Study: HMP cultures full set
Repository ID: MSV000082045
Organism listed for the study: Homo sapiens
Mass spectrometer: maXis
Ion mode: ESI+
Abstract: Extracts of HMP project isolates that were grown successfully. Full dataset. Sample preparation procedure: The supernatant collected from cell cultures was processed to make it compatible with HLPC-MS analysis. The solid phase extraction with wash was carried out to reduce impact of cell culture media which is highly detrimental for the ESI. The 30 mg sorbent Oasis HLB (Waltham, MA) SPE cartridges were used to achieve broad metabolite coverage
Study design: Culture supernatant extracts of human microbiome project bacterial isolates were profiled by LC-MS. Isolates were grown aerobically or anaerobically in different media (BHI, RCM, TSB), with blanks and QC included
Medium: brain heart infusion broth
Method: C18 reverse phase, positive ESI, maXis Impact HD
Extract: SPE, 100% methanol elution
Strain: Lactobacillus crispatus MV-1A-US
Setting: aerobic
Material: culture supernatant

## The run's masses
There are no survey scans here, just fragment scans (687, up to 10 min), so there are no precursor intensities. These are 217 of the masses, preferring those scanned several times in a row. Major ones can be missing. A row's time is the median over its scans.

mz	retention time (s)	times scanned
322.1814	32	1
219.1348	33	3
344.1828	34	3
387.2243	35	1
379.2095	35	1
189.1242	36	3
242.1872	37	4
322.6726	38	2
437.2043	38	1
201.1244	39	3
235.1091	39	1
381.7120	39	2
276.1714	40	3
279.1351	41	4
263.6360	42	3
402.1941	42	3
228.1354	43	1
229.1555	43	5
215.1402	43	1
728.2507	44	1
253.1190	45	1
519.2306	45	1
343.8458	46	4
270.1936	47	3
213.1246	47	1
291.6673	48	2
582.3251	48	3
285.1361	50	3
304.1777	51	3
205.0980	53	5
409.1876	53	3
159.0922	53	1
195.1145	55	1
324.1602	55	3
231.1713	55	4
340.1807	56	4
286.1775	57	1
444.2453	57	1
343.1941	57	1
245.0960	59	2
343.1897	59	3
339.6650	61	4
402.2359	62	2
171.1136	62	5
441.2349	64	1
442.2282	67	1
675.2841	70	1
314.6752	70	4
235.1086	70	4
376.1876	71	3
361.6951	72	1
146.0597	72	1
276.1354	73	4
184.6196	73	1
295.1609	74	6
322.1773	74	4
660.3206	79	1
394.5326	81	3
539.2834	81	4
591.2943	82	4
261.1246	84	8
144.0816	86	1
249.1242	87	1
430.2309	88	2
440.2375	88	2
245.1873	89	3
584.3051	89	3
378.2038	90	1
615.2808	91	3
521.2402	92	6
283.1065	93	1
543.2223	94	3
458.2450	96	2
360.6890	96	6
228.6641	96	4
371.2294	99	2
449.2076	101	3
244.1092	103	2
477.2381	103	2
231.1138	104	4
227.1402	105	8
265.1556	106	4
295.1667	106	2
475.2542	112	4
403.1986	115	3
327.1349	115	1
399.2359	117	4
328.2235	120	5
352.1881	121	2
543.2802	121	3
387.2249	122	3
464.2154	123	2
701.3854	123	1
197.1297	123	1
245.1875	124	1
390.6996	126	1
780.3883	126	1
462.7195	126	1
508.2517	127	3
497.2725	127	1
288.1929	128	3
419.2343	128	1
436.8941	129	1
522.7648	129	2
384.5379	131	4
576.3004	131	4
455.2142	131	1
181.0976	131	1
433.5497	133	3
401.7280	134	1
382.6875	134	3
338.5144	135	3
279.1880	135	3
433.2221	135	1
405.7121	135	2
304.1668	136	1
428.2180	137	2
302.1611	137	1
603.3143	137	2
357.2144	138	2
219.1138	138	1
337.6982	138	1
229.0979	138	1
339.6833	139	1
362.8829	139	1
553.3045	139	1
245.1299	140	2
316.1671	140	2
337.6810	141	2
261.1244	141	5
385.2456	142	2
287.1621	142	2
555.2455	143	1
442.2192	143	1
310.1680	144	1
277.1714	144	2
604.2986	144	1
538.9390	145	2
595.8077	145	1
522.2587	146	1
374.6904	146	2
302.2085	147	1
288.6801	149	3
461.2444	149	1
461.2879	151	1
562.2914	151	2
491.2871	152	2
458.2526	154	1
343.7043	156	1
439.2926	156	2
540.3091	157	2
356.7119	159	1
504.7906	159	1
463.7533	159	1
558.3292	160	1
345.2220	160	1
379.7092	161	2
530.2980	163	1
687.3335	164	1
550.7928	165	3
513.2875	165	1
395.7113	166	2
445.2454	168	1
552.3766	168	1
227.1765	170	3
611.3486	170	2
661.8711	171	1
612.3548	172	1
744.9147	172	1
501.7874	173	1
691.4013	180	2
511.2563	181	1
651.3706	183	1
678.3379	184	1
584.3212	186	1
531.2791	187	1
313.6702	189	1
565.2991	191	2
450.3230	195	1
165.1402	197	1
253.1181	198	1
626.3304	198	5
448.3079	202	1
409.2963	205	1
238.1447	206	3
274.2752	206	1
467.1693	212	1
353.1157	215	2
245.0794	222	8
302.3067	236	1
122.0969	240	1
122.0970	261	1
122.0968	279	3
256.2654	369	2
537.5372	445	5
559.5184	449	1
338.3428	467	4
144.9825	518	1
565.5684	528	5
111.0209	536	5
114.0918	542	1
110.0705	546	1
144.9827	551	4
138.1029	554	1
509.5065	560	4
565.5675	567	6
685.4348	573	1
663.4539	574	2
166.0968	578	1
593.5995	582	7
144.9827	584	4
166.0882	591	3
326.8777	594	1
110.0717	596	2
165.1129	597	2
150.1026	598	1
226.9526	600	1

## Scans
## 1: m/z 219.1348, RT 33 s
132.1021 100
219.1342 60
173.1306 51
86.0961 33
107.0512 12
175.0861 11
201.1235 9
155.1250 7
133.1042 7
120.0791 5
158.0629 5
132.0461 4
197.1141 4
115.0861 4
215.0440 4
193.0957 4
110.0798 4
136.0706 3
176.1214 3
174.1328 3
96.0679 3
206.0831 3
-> [M+H]+ of C9H18N2O4; a weak lead is Serylleucine, CC(C)CC(NC(=O)C(N)CO)C(=O)O or something close to it. Likely class: Carboxylic acids and derivatives. This scan alone may not settle the call.
Structure candidates for C9H18N2O4 [M+H]+, most likely first:
Serylleucine, CC(C)CC(NC(=O)C(N)CO)C(=O)O: 0.21
Ser-Ile, CCC(C)C(NC(=O)C(N)CO)C(=O)O: 0.03
other: 0.76
Peak assignments:
86.0961 = C5H12N+
132.1021 = C6H14NO2+
201.1235 = C9H17N2O3+
219.1342 = C9H19N2O4+ precursor

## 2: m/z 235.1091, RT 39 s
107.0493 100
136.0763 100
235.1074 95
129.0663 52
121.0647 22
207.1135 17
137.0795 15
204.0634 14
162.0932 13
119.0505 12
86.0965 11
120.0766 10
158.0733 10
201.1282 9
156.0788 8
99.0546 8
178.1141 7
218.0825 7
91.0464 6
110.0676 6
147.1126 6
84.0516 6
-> [M+H]+ of C12H14N2O3; a weak lead is cyclo(L-Tyr-Ala), CC1NC(=O)C(Cc2ccc(O)cc2)NC1=O or something close to it. Likely class: Carboxylic acids and derivatives.
Peak assignments:
99.0546 = C4H7N2O+
107.0493 = C7H7O+
119.0505 = C8H7O+
121.0647 = C8H9O+
129.0663 = C5H9N2O2+
136.0763 = C8H10NO+
207.1135 = C11H15N2O2+
218.0825 = C12H12NO3+
235.1074 = C12H15N2O3+ precursor

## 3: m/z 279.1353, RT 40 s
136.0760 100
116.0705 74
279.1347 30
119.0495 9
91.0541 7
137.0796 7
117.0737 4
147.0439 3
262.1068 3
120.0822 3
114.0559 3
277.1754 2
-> [M+H]+ of tyrosyl-proline (C14H18N2O4); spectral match. NC(Cc1ccc(O)cc1)C(=O)N1CCCC1C(=O)O Regioisomers cannot be ruled out by MS2.
Peak assignments:
91.0541 = C7H7+ benzyl/tropylium
114.0559 = C5H8NO2+ (piece *N1CCCC1C(=O)O)
116.0705 = C5H10NO2+ (piece *N1CCCC1C(=O)O)
119.0495 = C8H7O+
136.0760 = C8H10NO+ tyrosine immonium
147.0439 = C9H7O2+
262.1068 = C14H16NO4+
279.1347 = C14H19N2O4+ precursor

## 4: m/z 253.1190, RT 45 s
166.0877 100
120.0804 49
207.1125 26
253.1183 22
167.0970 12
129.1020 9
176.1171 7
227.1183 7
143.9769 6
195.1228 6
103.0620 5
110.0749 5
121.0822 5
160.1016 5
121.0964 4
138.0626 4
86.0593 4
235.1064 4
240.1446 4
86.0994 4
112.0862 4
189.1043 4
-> [M+H]+ of C12H16N2O4; probably Ser-phe, NC(CO)C(=O)NC(Cc1ccccc1)C(=O)O or a near isomer. Likely class: Carboxylic acids and derivatives.
Peak assignments:
86.0593 = C4H8NO+
121.0964 = C4H13N2O2+
129.1020 = C6H13N2O+
166.0877 = C9H12NO2+
207.1125 = C11H15N2O2+
253.1183 = C12H17N2O4+ precursor

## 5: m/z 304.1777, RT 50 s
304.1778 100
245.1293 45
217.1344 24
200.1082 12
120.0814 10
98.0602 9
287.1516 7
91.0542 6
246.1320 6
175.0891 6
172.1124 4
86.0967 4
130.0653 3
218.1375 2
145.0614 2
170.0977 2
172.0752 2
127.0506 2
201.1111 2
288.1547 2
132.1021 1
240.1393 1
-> [M+H]+ of C15H21N5O2; probably N=C(N)NCCCC1NC(=O)C(Cc2ccccc2)NC1=O or a near isomer. Likely class: Carboxylic acids and derivatives.
Peak assignments:
86.0967 = C5H12N+
91.0542 = C7H7+
98.0602 = C5H8NO+
127.0506 = C5H7N2O2+
130.0653 = C9H8N+
170.0977 = C12H12N+
172.0752 = C11H10NO+
172.1124 = C12H14N+
200.1082 = C13H14NO+
217.1344 = C13H17N2O+
245.1293 = C14H17N2O2+
287.1516 = C15H19N4O2+
304.1778 = C15H22N5O2+ precursor

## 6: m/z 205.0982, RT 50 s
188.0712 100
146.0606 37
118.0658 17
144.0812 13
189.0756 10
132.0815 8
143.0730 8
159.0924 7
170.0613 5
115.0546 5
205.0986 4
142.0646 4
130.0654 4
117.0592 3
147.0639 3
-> Level 2: Tryptophan | C11H12N2O2 | [M+H]+ | NC(Cc1c[nH]c2ccccc12)C(=O)O The spectrum does not separate it from O=C(O)CNCc1c[nH]c2ccccc12.
Peak assignments:
115.0546 = C9H7+
118.0658 = C8H8N+
130.0654 = C9H8N+
132.0815 = C9H10N+
142.0646 = C10H8N+
144.0812 = C10H10N+
146.0606 = C9H8NO+
159.0924 = C10H11N2+
170.0613 = C11H8NO+
188.0712 = C11H10NO2+
205.0986 = C11H13N2O2+ precursor

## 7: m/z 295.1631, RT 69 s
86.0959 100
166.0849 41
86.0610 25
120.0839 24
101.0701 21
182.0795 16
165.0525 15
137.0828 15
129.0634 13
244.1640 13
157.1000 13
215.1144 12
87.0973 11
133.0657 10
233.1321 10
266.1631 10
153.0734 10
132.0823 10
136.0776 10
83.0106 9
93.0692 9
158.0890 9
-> [M+H]+ of C15H22N2O4; probably H-Tyr-Leu-OH, CC(C)CC(NC(=O)C(N)Cc1ccc(O)cc1)C(=O)O or a near isomer. Likely class: Carboxylic acids and derivatives. This scan alone may not settle the call.
Structure candidates for C15H22N2O4 [M+H]+, most likely first:
H-Tyr-Leu-OH, CC(C)CC(NC(=O)C(N)Cc1ccc(O)cc1)C(=O)O: 0.07
H-Leu-Tyr-OH, CC(C)CC(N)C(=O)NC(Cc1ccc(O)cc1)C(=O)O: 0.05
H-Tyr-Ile-OH, CCC(C)C(NC(=O)C(N)Cc1ccc(O)cc1)C(=O)O: 0.03
other: 0.85
Peak assignments:
86.0610 = C4H8NO+
86.0959 = C5H12N+
93.0692 = C7H9+
101.0701 = C4H9N2O+
132.0823 = C9H10N+
133.0657 = C9H9O+
137.0828 = C8H11NO+•
266.1631 = C14H22N2O3+•

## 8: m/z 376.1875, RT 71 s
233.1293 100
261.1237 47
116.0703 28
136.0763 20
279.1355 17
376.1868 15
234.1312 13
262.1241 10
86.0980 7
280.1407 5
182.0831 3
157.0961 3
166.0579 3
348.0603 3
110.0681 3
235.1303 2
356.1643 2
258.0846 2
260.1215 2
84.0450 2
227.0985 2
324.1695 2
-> [M+H]+ of C19H25N3O5; probably Pro-Tyr-Pro, O=C(NC(Cc1ccc(O)cc1)C(=O)N1CCCC1C(=O)O)C1CCCN1 or a near isomer.
Peak assignments:
116.0703 = C5H10NO2+
136.0763 = C8H10NO+
233.1293 = C13H17N2O2+
261.1237 = C14H17N2O3+
279.1355 = C14H19N2O4+
376.1868 = C19H26N3O5+ precursor

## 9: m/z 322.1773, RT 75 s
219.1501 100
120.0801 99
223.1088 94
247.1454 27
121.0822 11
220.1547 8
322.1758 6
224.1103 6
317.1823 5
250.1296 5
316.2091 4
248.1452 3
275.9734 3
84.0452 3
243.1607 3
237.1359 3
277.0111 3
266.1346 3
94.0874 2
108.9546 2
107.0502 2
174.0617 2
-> [M+H]+ of C16H23N3O4; probably Val-Phe-Gly, CC(C)C(N)C(=O)NC(Cc1ccccc1)C(=O)NCC(=O)O or a near isomer. Likely class: Polypeptides.
Peak assignments:
219.1501 = C13H19N2O+
223.1088 = C11H15N2O3+
247.1454 = C14H19N2O2+
322.1758 = C16H24N3O4+ precursor

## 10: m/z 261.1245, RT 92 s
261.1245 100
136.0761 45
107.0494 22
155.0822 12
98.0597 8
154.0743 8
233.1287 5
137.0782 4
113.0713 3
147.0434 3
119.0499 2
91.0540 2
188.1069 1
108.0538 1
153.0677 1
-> [M+H]+ of C14H16N2O3. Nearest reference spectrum cyclo(tyrosyl-prolyl), O=C1C(Cc2ccc(O)cc2)N=C(O)C2CCCN12; the fit is partial, so an isomer is as likely.
Peak assignments:
91.0540 = C7H7+
98.0597 = C5H8NO+
107.0494 = C7H7O+
113.0713 = C5H9N2O+
119.0499 = C8H7O+
136.0761 = C8H10NO+
147.0434 = C9H7O2+
154.0743 = C7H10N2O2+•
155.0822 = C7H11N2O2+
188.1069 = C12H14NO+
233.1287 = C13H17N2O2+
261.1245 = C14H17N2O3+ precursor

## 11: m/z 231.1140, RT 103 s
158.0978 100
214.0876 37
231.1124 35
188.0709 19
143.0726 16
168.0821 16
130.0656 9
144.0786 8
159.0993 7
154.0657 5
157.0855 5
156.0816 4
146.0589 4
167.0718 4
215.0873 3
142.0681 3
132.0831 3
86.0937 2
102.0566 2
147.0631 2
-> Neutral formula C13H14N2O2 ([M+H]+); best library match Tetrahydroharman-3-carboxylic acid, SMILES CC1NC(C(=O)O)Cc2c1[nH]c1ccccc21. No standard was run, so an isomer is possible.
Peak assignments:
130.0656 = C9H8N+ indolylmethyl (quinolinium)
143.0726 = C10H9N+•
154.0657 = C11H8N+
158.0978 = C11H12N+
168.0821 = C12H10N+
188.0709 = C11H10NO2+
214.0876 = C13H12NO2+
231.1124 = C13H15N2O2+ precursor

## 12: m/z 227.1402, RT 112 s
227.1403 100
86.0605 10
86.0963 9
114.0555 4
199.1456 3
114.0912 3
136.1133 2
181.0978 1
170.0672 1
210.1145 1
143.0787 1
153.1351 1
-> [M+H]+ of cyclo(L-Leu-L-4-Hyp) (C11H18N2O3); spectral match. CC(C)CC1NC(=O)C2CC(O)CN2C1=O Isomers are not excluded.
Peak assignments:
86.0605 = C4H8NO+
86.0963 = C5H12N+
114.0555 = C5H8NO2+
114.0912 = C6H12NO+
136.1133 = C9H14N+
199.1456 = C10H19N2O2+
227.1403 = C11H19N2O3+ precursor

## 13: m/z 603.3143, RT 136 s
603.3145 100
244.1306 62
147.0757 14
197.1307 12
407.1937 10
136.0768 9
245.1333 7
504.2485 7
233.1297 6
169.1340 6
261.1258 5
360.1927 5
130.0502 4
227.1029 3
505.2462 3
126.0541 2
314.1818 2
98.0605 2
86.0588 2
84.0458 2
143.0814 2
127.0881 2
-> [M+H]+ of C29H42N6O8; probably CC(C)C(N)C(=O)N1CCCC1C(=O)NC(Cc1ccc(O)cc1)C(=O)N1CCCC1C(=O)NC(CCC(N)=O)C(=O)O or a near isomer. Likely class: Polypeptides.
Peak assignments:
130.0502 = C5H8NO3+
136.0768 = C8H10NO+
169.1340 = C9H17N2O+
233.1297 = C13H17N2O2+
244.1306 = C10H18N3O4+
261.1258 = C14H17N2O3+
360.1927 = C19H26N3O4+
407.1937 = C19H27N4O6+
504.2485 = C24H34N5O7+
505.2462 = C28H33N4O5+
603.3145 = C29H43N6O8+ precursor

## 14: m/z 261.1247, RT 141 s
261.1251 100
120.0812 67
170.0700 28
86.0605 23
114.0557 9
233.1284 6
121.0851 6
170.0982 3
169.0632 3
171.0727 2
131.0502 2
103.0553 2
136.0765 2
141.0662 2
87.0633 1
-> Level 3: C14H16N2O3 | [M+H]+ | cyclo(Phe-4-Hyp) or isomer | O=C1NC(Cc2ccccc2)C(=O)N2CC(O)CC12. Class: Carboxylic acids and derivatives.
Peak assignments:
103.0553 = C8H7+
114.0557 = C5H8NO2+
131.0502 = C9H7O+
170.0700 = C7H10N2O3+•
233.1284 = C13H17N2O2+
261.1251 = C14H17N2O3+ precursor

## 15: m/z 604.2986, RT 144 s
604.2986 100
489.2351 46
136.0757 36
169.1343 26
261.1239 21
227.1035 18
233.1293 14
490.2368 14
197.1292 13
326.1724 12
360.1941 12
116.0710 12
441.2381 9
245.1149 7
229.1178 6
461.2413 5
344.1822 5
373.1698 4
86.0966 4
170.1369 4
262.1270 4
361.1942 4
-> [M+H]+ of C29H41N5O9; probably beta-casochemotide-1, CC(C)C(NC(=O)C1CCCN1C(=O)C(N)Cc1ccc(O)cc1)C(=O)NC(CCC(=O)O)C(=O)N1CCCC1C(=O)O or a near isomer.
Peak assignments:
86.0966 = C5H12N+
116.0710 = C5H10NO2+
136.0757 = C8H10NO+
169.1343 = C9H17N2O+
197.1292 = C10H17N2O2+
227.1035 = C10H15N2O4+
229.1178 = C10H17N2O4+
233.1293 = C13H17N2O2+
245.1149 = C10H17N2O5+
261.1239 = C14H17N2O3+
326.1724 = C15H24N3O5+
344.1822 = C15H26N3O6+
373.1698 = C15H25N4O7+
489.2351 = C24H33N4O7+
604.2986 = C29H42N5O9+ precursor

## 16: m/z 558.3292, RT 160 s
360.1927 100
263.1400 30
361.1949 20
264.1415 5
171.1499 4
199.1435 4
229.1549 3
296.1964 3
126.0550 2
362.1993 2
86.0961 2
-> [M+H]+ of C29H43N5O6; probably CC(C)C(N)C(=O)NC(C(=O)N1CCCC1C(=O)N1CCCC1C(=O)NC(Cc1ccccc1)C(=O)O)C(C)C or a near isomer. Likely class: Polypeptides.
Peak assignments:
263.1400 = C14H19N2O3+
360.1927 = C19H26N3O4+

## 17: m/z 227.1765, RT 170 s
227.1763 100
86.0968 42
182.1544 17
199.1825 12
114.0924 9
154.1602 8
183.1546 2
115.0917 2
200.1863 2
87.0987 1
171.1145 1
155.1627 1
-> [M+H]+ of C12H22N2O2; a weak lead is Cyclo(L-leucyl-leucyl), CC(C)CC1NC(=O)C(CC(C)C)NC1=O or something close to it. Likely class: Carboxylic acids and derivatives.
Peak assignments:
86.0968 = C5H12N+
114.0924 = C6H12NO+
154.1602 = C10H20N+
182.1544 = C11H20NO+
199.1825 = C11H23N2O+
227.1763 = C12H23N2O2+ precursor

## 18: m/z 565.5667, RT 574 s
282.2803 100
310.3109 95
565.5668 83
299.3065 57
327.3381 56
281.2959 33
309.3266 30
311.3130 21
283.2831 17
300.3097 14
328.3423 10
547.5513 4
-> [M+H]+ of C36H72N2O2; probably N-[2-(hexadecanoylamino)ethyl]octadecanamide, CCCCCCCCCCCCCCCCCC(=O)NCCNC(=O)CCCCCCCCCCCCCCC or a near isomer. Likely class: Fatty Acyls.
Peak assignments:
281.2959 = C18H37N2+
282.2803 = C18H36NO+
299.3065 = C18H39N2O+
309.3266 = C20H41N2+
310.3109 = C20H40NO+
327.3381 = C20H43N2O+
565.5668 = C36H73N2O2+ precursor

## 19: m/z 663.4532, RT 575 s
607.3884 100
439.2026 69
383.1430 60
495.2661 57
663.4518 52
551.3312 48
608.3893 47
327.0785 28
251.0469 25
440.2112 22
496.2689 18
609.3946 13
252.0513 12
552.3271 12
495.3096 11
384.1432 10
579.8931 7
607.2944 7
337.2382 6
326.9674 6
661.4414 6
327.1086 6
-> Level 3: C42H63O4P | [M+H]+ | Tris(2,4-di-tert-butylphenyl)phosphate or isomer | CC(C)(C)c1ccc(OP(=O)(Oc2ccc(C(C)(C)C)cc2C(C)(C)C)Oc2ccc(C(C)(C)C)cc2C(C)(C)C)c(C(C)(C)C)c1. (Organic phosphoric acids and derivatives).
Peak assignments:
327.0785 = C18H16O4P+
383.1430 = C22H24O4P+
439.2026 = C26H32O4P+
440.2112 = C26H33O4P+•
495.2661 = C30H40O4P+
551.3312 = C34H48O4P+
607.3884 = C38H56O4P+
663.4518 = C42H64O4P+ precursor

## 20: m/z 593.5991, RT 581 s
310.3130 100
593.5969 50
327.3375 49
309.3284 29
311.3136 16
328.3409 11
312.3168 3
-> [M+H]+ of C38H76N2O2; probably CCCCCCCCCCCCCCCCCC(=O)NCCNC(=O)CCCCCCCCCCCCCCCCC or a near isomer. Likely class: Fatty Acyls.
Peak assignments:
309.3284 = C20H41N2+
310.3130 = C20H40NO+
327.3375 = C20H43N2O+
593.5969 = C38H77N2O2+ precursor

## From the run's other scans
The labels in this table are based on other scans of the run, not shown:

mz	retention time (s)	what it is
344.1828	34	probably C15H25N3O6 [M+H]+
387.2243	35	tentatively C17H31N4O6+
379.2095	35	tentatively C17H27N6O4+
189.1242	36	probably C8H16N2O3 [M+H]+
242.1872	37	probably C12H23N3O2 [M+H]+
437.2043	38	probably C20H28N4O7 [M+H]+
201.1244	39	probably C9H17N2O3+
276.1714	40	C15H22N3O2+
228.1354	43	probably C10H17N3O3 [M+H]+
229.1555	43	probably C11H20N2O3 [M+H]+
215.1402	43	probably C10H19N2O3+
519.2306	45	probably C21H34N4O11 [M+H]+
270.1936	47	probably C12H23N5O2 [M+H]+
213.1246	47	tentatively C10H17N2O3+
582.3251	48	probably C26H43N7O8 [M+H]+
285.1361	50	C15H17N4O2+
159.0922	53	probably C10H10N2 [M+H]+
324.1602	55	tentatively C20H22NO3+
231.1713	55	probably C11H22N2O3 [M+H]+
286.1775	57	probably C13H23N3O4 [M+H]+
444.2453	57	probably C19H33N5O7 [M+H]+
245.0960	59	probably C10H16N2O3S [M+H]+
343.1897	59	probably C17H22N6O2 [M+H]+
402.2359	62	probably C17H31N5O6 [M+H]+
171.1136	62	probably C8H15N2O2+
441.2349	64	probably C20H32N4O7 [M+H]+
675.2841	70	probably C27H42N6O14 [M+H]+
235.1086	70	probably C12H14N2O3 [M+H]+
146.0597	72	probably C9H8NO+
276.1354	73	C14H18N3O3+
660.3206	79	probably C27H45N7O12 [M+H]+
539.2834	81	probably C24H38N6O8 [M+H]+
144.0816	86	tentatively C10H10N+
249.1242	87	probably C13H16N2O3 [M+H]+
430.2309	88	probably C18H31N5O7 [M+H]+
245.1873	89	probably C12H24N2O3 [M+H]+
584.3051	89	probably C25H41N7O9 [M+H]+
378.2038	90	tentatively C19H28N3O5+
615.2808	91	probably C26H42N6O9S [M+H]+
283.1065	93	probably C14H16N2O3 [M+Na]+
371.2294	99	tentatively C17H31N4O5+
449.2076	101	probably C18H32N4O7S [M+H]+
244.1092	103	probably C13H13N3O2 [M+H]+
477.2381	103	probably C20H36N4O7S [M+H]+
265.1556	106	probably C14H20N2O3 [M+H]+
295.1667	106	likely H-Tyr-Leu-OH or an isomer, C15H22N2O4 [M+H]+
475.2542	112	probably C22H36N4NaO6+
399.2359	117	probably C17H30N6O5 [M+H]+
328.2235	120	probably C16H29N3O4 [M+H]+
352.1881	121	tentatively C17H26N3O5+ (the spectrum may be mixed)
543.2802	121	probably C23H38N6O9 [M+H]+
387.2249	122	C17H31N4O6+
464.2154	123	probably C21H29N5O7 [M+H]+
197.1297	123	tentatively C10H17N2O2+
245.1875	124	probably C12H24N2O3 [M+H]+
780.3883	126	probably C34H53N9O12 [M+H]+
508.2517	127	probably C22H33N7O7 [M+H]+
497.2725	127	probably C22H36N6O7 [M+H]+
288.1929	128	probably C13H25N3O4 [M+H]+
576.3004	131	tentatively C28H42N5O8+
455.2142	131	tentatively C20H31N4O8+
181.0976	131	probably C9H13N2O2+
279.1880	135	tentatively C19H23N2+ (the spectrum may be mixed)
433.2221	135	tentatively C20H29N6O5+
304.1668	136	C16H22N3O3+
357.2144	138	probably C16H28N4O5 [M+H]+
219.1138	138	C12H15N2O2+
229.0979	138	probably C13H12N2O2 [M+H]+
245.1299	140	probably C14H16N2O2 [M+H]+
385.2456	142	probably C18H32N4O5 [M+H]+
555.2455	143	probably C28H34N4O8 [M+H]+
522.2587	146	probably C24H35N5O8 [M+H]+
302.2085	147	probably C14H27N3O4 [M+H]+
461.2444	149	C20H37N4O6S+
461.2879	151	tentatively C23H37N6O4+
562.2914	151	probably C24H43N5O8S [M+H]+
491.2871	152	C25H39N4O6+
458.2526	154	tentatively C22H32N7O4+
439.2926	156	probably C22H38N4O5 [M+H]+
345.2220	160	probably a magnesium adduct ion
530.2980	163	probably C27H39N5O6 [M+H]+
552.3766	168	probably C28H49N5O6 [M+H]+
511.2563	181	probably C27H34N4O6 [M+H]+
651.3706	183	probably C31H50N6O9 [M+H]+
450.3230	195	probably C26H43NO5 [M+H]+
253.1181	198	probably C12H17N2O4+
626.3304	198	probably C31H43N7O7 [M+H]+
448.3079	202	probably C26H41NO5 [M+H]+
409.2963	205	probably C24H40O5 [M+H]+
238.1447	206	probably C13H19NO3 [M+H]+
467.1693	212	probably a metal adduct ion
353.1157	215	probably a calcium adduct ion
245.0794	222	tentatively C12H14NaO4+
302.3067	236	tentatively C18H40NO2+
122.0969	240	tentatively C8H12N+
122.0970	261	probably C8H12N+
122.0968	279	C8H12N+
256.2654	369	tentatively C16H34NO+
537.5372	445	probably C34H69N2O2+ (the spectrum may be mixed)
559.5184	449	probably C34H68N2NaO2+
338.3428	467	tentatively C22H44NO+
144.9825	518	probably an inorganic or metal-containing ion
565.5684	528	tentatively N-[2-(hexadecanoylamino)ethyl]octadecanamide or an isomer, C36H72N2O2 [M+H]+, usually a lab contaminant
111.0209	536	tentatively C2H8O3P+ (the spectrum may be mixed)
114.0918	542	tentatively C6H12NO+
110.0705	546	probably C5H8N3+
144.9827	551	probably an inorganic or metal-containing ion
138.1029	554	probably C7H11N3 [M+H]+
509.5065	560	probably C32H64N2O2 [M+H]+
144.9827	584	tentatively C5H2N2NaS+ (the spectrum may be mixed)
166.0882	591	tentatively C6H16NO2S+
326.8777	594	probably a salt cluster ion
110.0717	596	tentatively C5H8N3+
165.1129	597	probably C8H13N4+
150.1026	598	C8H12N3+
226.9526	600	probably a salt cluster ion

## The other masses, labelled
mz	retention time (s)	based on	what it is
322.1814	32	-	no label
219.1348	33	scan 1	tentatively Serylleucine or an isomer, C9H18N2O4 [M+H]+
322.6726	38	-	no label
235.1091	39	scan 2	tentatively cyclo(L-Tyr-Ala) or an isomer, C12H14N2O3 [M+H]+
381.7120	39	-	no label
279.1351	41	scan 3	putatively tyrosyl-proline, C14H18N2O4 [M+H]+
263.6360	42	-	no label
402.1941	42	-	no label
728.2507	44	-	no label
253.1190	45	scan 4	likely Ser-phe or an isomer, C12H16N2O4 [M+H]+
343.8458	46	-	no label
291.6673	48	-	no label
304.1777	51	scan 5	likely N=C(N)NCCCC1NC(=O)C(Cc2ccccc2)NC1=O or an isomer, C15H21N5O2 [M+H]+
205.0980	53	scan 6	putatively Tryptophan or an isomer, C11H12N2O2 [M+H]+
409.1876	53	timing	probably [2M+H]+ of the molecule that gives 205.0980 (putatively Tryptophan or an isomer)
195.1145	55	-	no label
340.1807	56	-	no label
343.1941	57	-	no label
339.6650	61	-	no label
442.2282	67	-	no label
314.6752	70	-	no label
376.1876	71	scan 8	likely Pro-Tyr-Pro or an isomer, C19H25N3O5 [M+H]+
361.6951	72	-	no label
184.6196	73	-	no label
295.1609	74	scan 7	likely H-Tyr-Leu-OH or an isomer, C15H22N2O4 [M+H]+
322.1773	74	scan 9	likely Val-Phe-Gly or an isomer, C16H23N3O4 [M+H]+
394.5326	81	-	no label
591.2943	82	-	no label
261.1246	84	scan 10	tentatively cyclo(tyrosyl-prolyl) or an isomer, C14H16N2O3 [M+H]+
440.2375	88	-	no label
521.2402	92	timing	probably [2M+H]+ of the molecule that gives 283.1065 (C14H16N2O3)
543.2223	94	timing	probably [2M+Na]+ of the molecule that gives 283.1065 (C14H16N2O3)
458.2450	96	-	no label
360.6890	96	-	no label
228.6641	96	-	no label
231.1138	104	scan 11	putatively Tetrahydroharman-3-carboxylic acid, C13H14N2O2 [M+H]+
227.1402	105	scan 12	putatively cyclo(L-Leu-L-4-Hyp) or an isomer, C11H18N2O3 [M+H]+
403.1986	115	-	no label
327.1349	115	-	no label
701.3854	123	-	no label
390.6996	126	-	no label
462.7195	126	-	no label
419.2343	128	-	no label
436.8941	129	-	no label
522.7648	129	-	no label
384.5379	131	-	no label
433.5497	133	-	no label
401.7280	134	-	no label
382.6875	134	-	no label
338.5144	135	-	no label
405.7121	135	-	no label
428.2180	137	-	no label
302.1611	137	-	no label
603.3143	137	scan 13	likely CC(C)C(N)C(=O)N1CCCC1C(=O)NC(Cc1ccc(O)cc1)C(=O)N1CCCC1C(=O)NC(CCC(N)=O)C(=O)O or an isomer, C29H42N6O8 [M+H]+
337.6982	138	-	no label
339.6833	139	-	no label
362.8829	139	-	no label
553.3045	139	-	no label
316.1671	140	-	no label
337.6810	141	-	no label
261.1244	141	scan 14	tentatively cyclo(Phe-4-Hyp) or an isomer, C14H16N2O3 [M+H]+
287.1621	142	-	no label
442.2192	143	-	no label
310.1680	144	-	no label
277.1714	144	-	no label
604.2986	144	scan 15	likely beta-casochemotide-1 or an isomer, C29H41N5O9 [M+H]+
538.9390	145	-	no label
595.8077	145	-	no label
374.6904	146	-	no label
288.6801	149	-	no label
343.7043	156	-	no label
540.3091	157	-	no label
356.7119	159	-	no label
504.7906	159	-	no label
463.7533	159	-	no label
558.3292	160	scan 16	likely CC(C)C(N)C(=O)NC(C(=O)N1CCCC1C(=O)N1CCCC1C(=O)NC(Cc1ccccc1)C(=O)O)C(C)C or an isomer, C29H43N5O6 [M+H]+
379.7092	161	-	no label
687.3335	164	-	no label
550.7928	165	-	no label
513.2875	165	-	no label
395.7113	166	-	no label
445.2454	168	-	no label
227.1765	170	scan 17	tentatively Cyclo(L-leucyl-leucyl) or an isomer, C12H22N2O2 [M+H]+
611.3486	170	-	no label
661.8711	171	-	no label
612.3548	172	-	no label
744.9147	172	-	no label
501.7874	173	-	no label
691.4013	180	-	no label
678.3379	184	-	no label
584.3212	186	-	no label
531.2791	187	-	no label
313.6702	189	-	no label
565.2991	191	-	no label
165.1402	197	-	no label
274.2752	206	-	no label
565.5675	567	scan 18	likely N-[2-(hexadecanoylamino)ethyl]octadecanamide or an isomer, C36H72N2O2 [M+H]+, usually a lab contaminant
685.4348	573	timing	probably [M+Na]+ of the molecule that gives 663.4539 (tentatively Tris(2,4-di-tert-butylphenyl)phosphate or an isomer), usually a lab contaminant
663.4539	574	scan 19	tentatively Tris(2,4-di-tert-butylphenyl)phosphate or an isomer, C42H63O4P [M+H]+, usually a lab contaminant
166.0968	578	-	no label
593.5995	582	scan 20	likely CCCCCCCCCCCCCCCCCC(=O)NCCNC(=O)CCCCCCCCCCCCCCCCC or an isomer, C38H76N2O2 [M+H]+, usually a lab contaminant

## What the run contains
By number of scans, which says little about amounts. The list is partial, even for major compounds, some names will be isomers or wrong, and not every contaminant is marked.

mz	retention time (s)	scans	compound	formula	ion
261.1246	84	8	tentatively cyclo(tyrosyl-prolyl) or an isomer	C14H16N2O3	[M+H]+
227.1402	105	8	putatively cyclo(L-Leu-L-4-Hyp) or an isomer	C11H18N2O3	[M+H]+
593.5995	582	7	likely CCCCCCCCCCCCCCCCCC(=O)NCCNC(=O)CCCCCCCCCCCCCCCCC or an isomer, usually a lab contaminant	C38H76N2O2	[M+H]+
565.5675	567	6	likely N-[2-(hexadecanoylamino)ethyl]octadecanamide or an isomer, usually a lab contaminant	C36H72N2O2	[M+H]+
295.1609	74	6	likely H-Tyr-Leu-OH or an isomer	C15H22N2O4	[M+H]+
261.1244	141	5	tentatively cyclo(Phe-4-Hyp) or an isomer	C14H16N2O3	[M+H]+
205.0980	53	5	putatively Tryptophan or an isomer	C11H12N2O2	[M+H]+
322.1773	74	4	likely Val-Phe-Gly or an isomer	C16H23N3O4	[M+H]+
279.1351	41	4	putatively tyrosyl-proline	C14H18N2O4	[M+H]+
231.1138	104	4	putatively Tetrahydroharman-3-carboxylic acid	C13H14N2O2	[M+H]+
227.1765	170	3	tentatively Cyclo(L-leucyl-leucyl) or an isomer	C12H22N2O2	[M+H]+
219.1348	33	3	tentatively Serylleucine or an isomer	C9H18N2O4	[M+H]+
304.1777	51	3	likely N=C(N)NCCCC1NC(=O)C(Cc2ccccc2)NC1=O or an isomer	C15H21N5O2	[M+H]+
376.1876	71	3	likely Pro-Tyr-Pro or an isomer	C19H25N3O5	[M+H]+
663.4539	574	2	tentatively Tris(2,4-di-tert-butylphenyl)phosphate or an isomer, usually a lab contaminant	C42H63O4P	[M+H]+
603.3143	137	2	likely CC(C)C(N)C(=O)N1CCCC1C(=O)NC(Cc1ccc(O)cc1)C(=O)N1CCCC1C(=O)NC(CCC(N)=O)C(=O)O or an isomer	C29H42N6O8	[M+H]+
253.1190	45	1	likely Ser-phe or an isomer	C12H16N2O4	[M+H]+
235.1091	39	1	tentatively cyclo(L-Tyr-Ala) or an isomer	C12H14N2O3	[M+H]+
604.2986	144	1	likely beta-casochemotide-1 or an isomer	C29H41N5O9	[M+H]+
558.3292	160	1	likely CC(C)C(N)C(=O)NC(C(=O)N1CCCC1C(=O)N1CCCC1C(=O)NC(Cc1ccccc1)C(=O)O)C(C)C or an isomer	C29H43N5O6	[M+H]+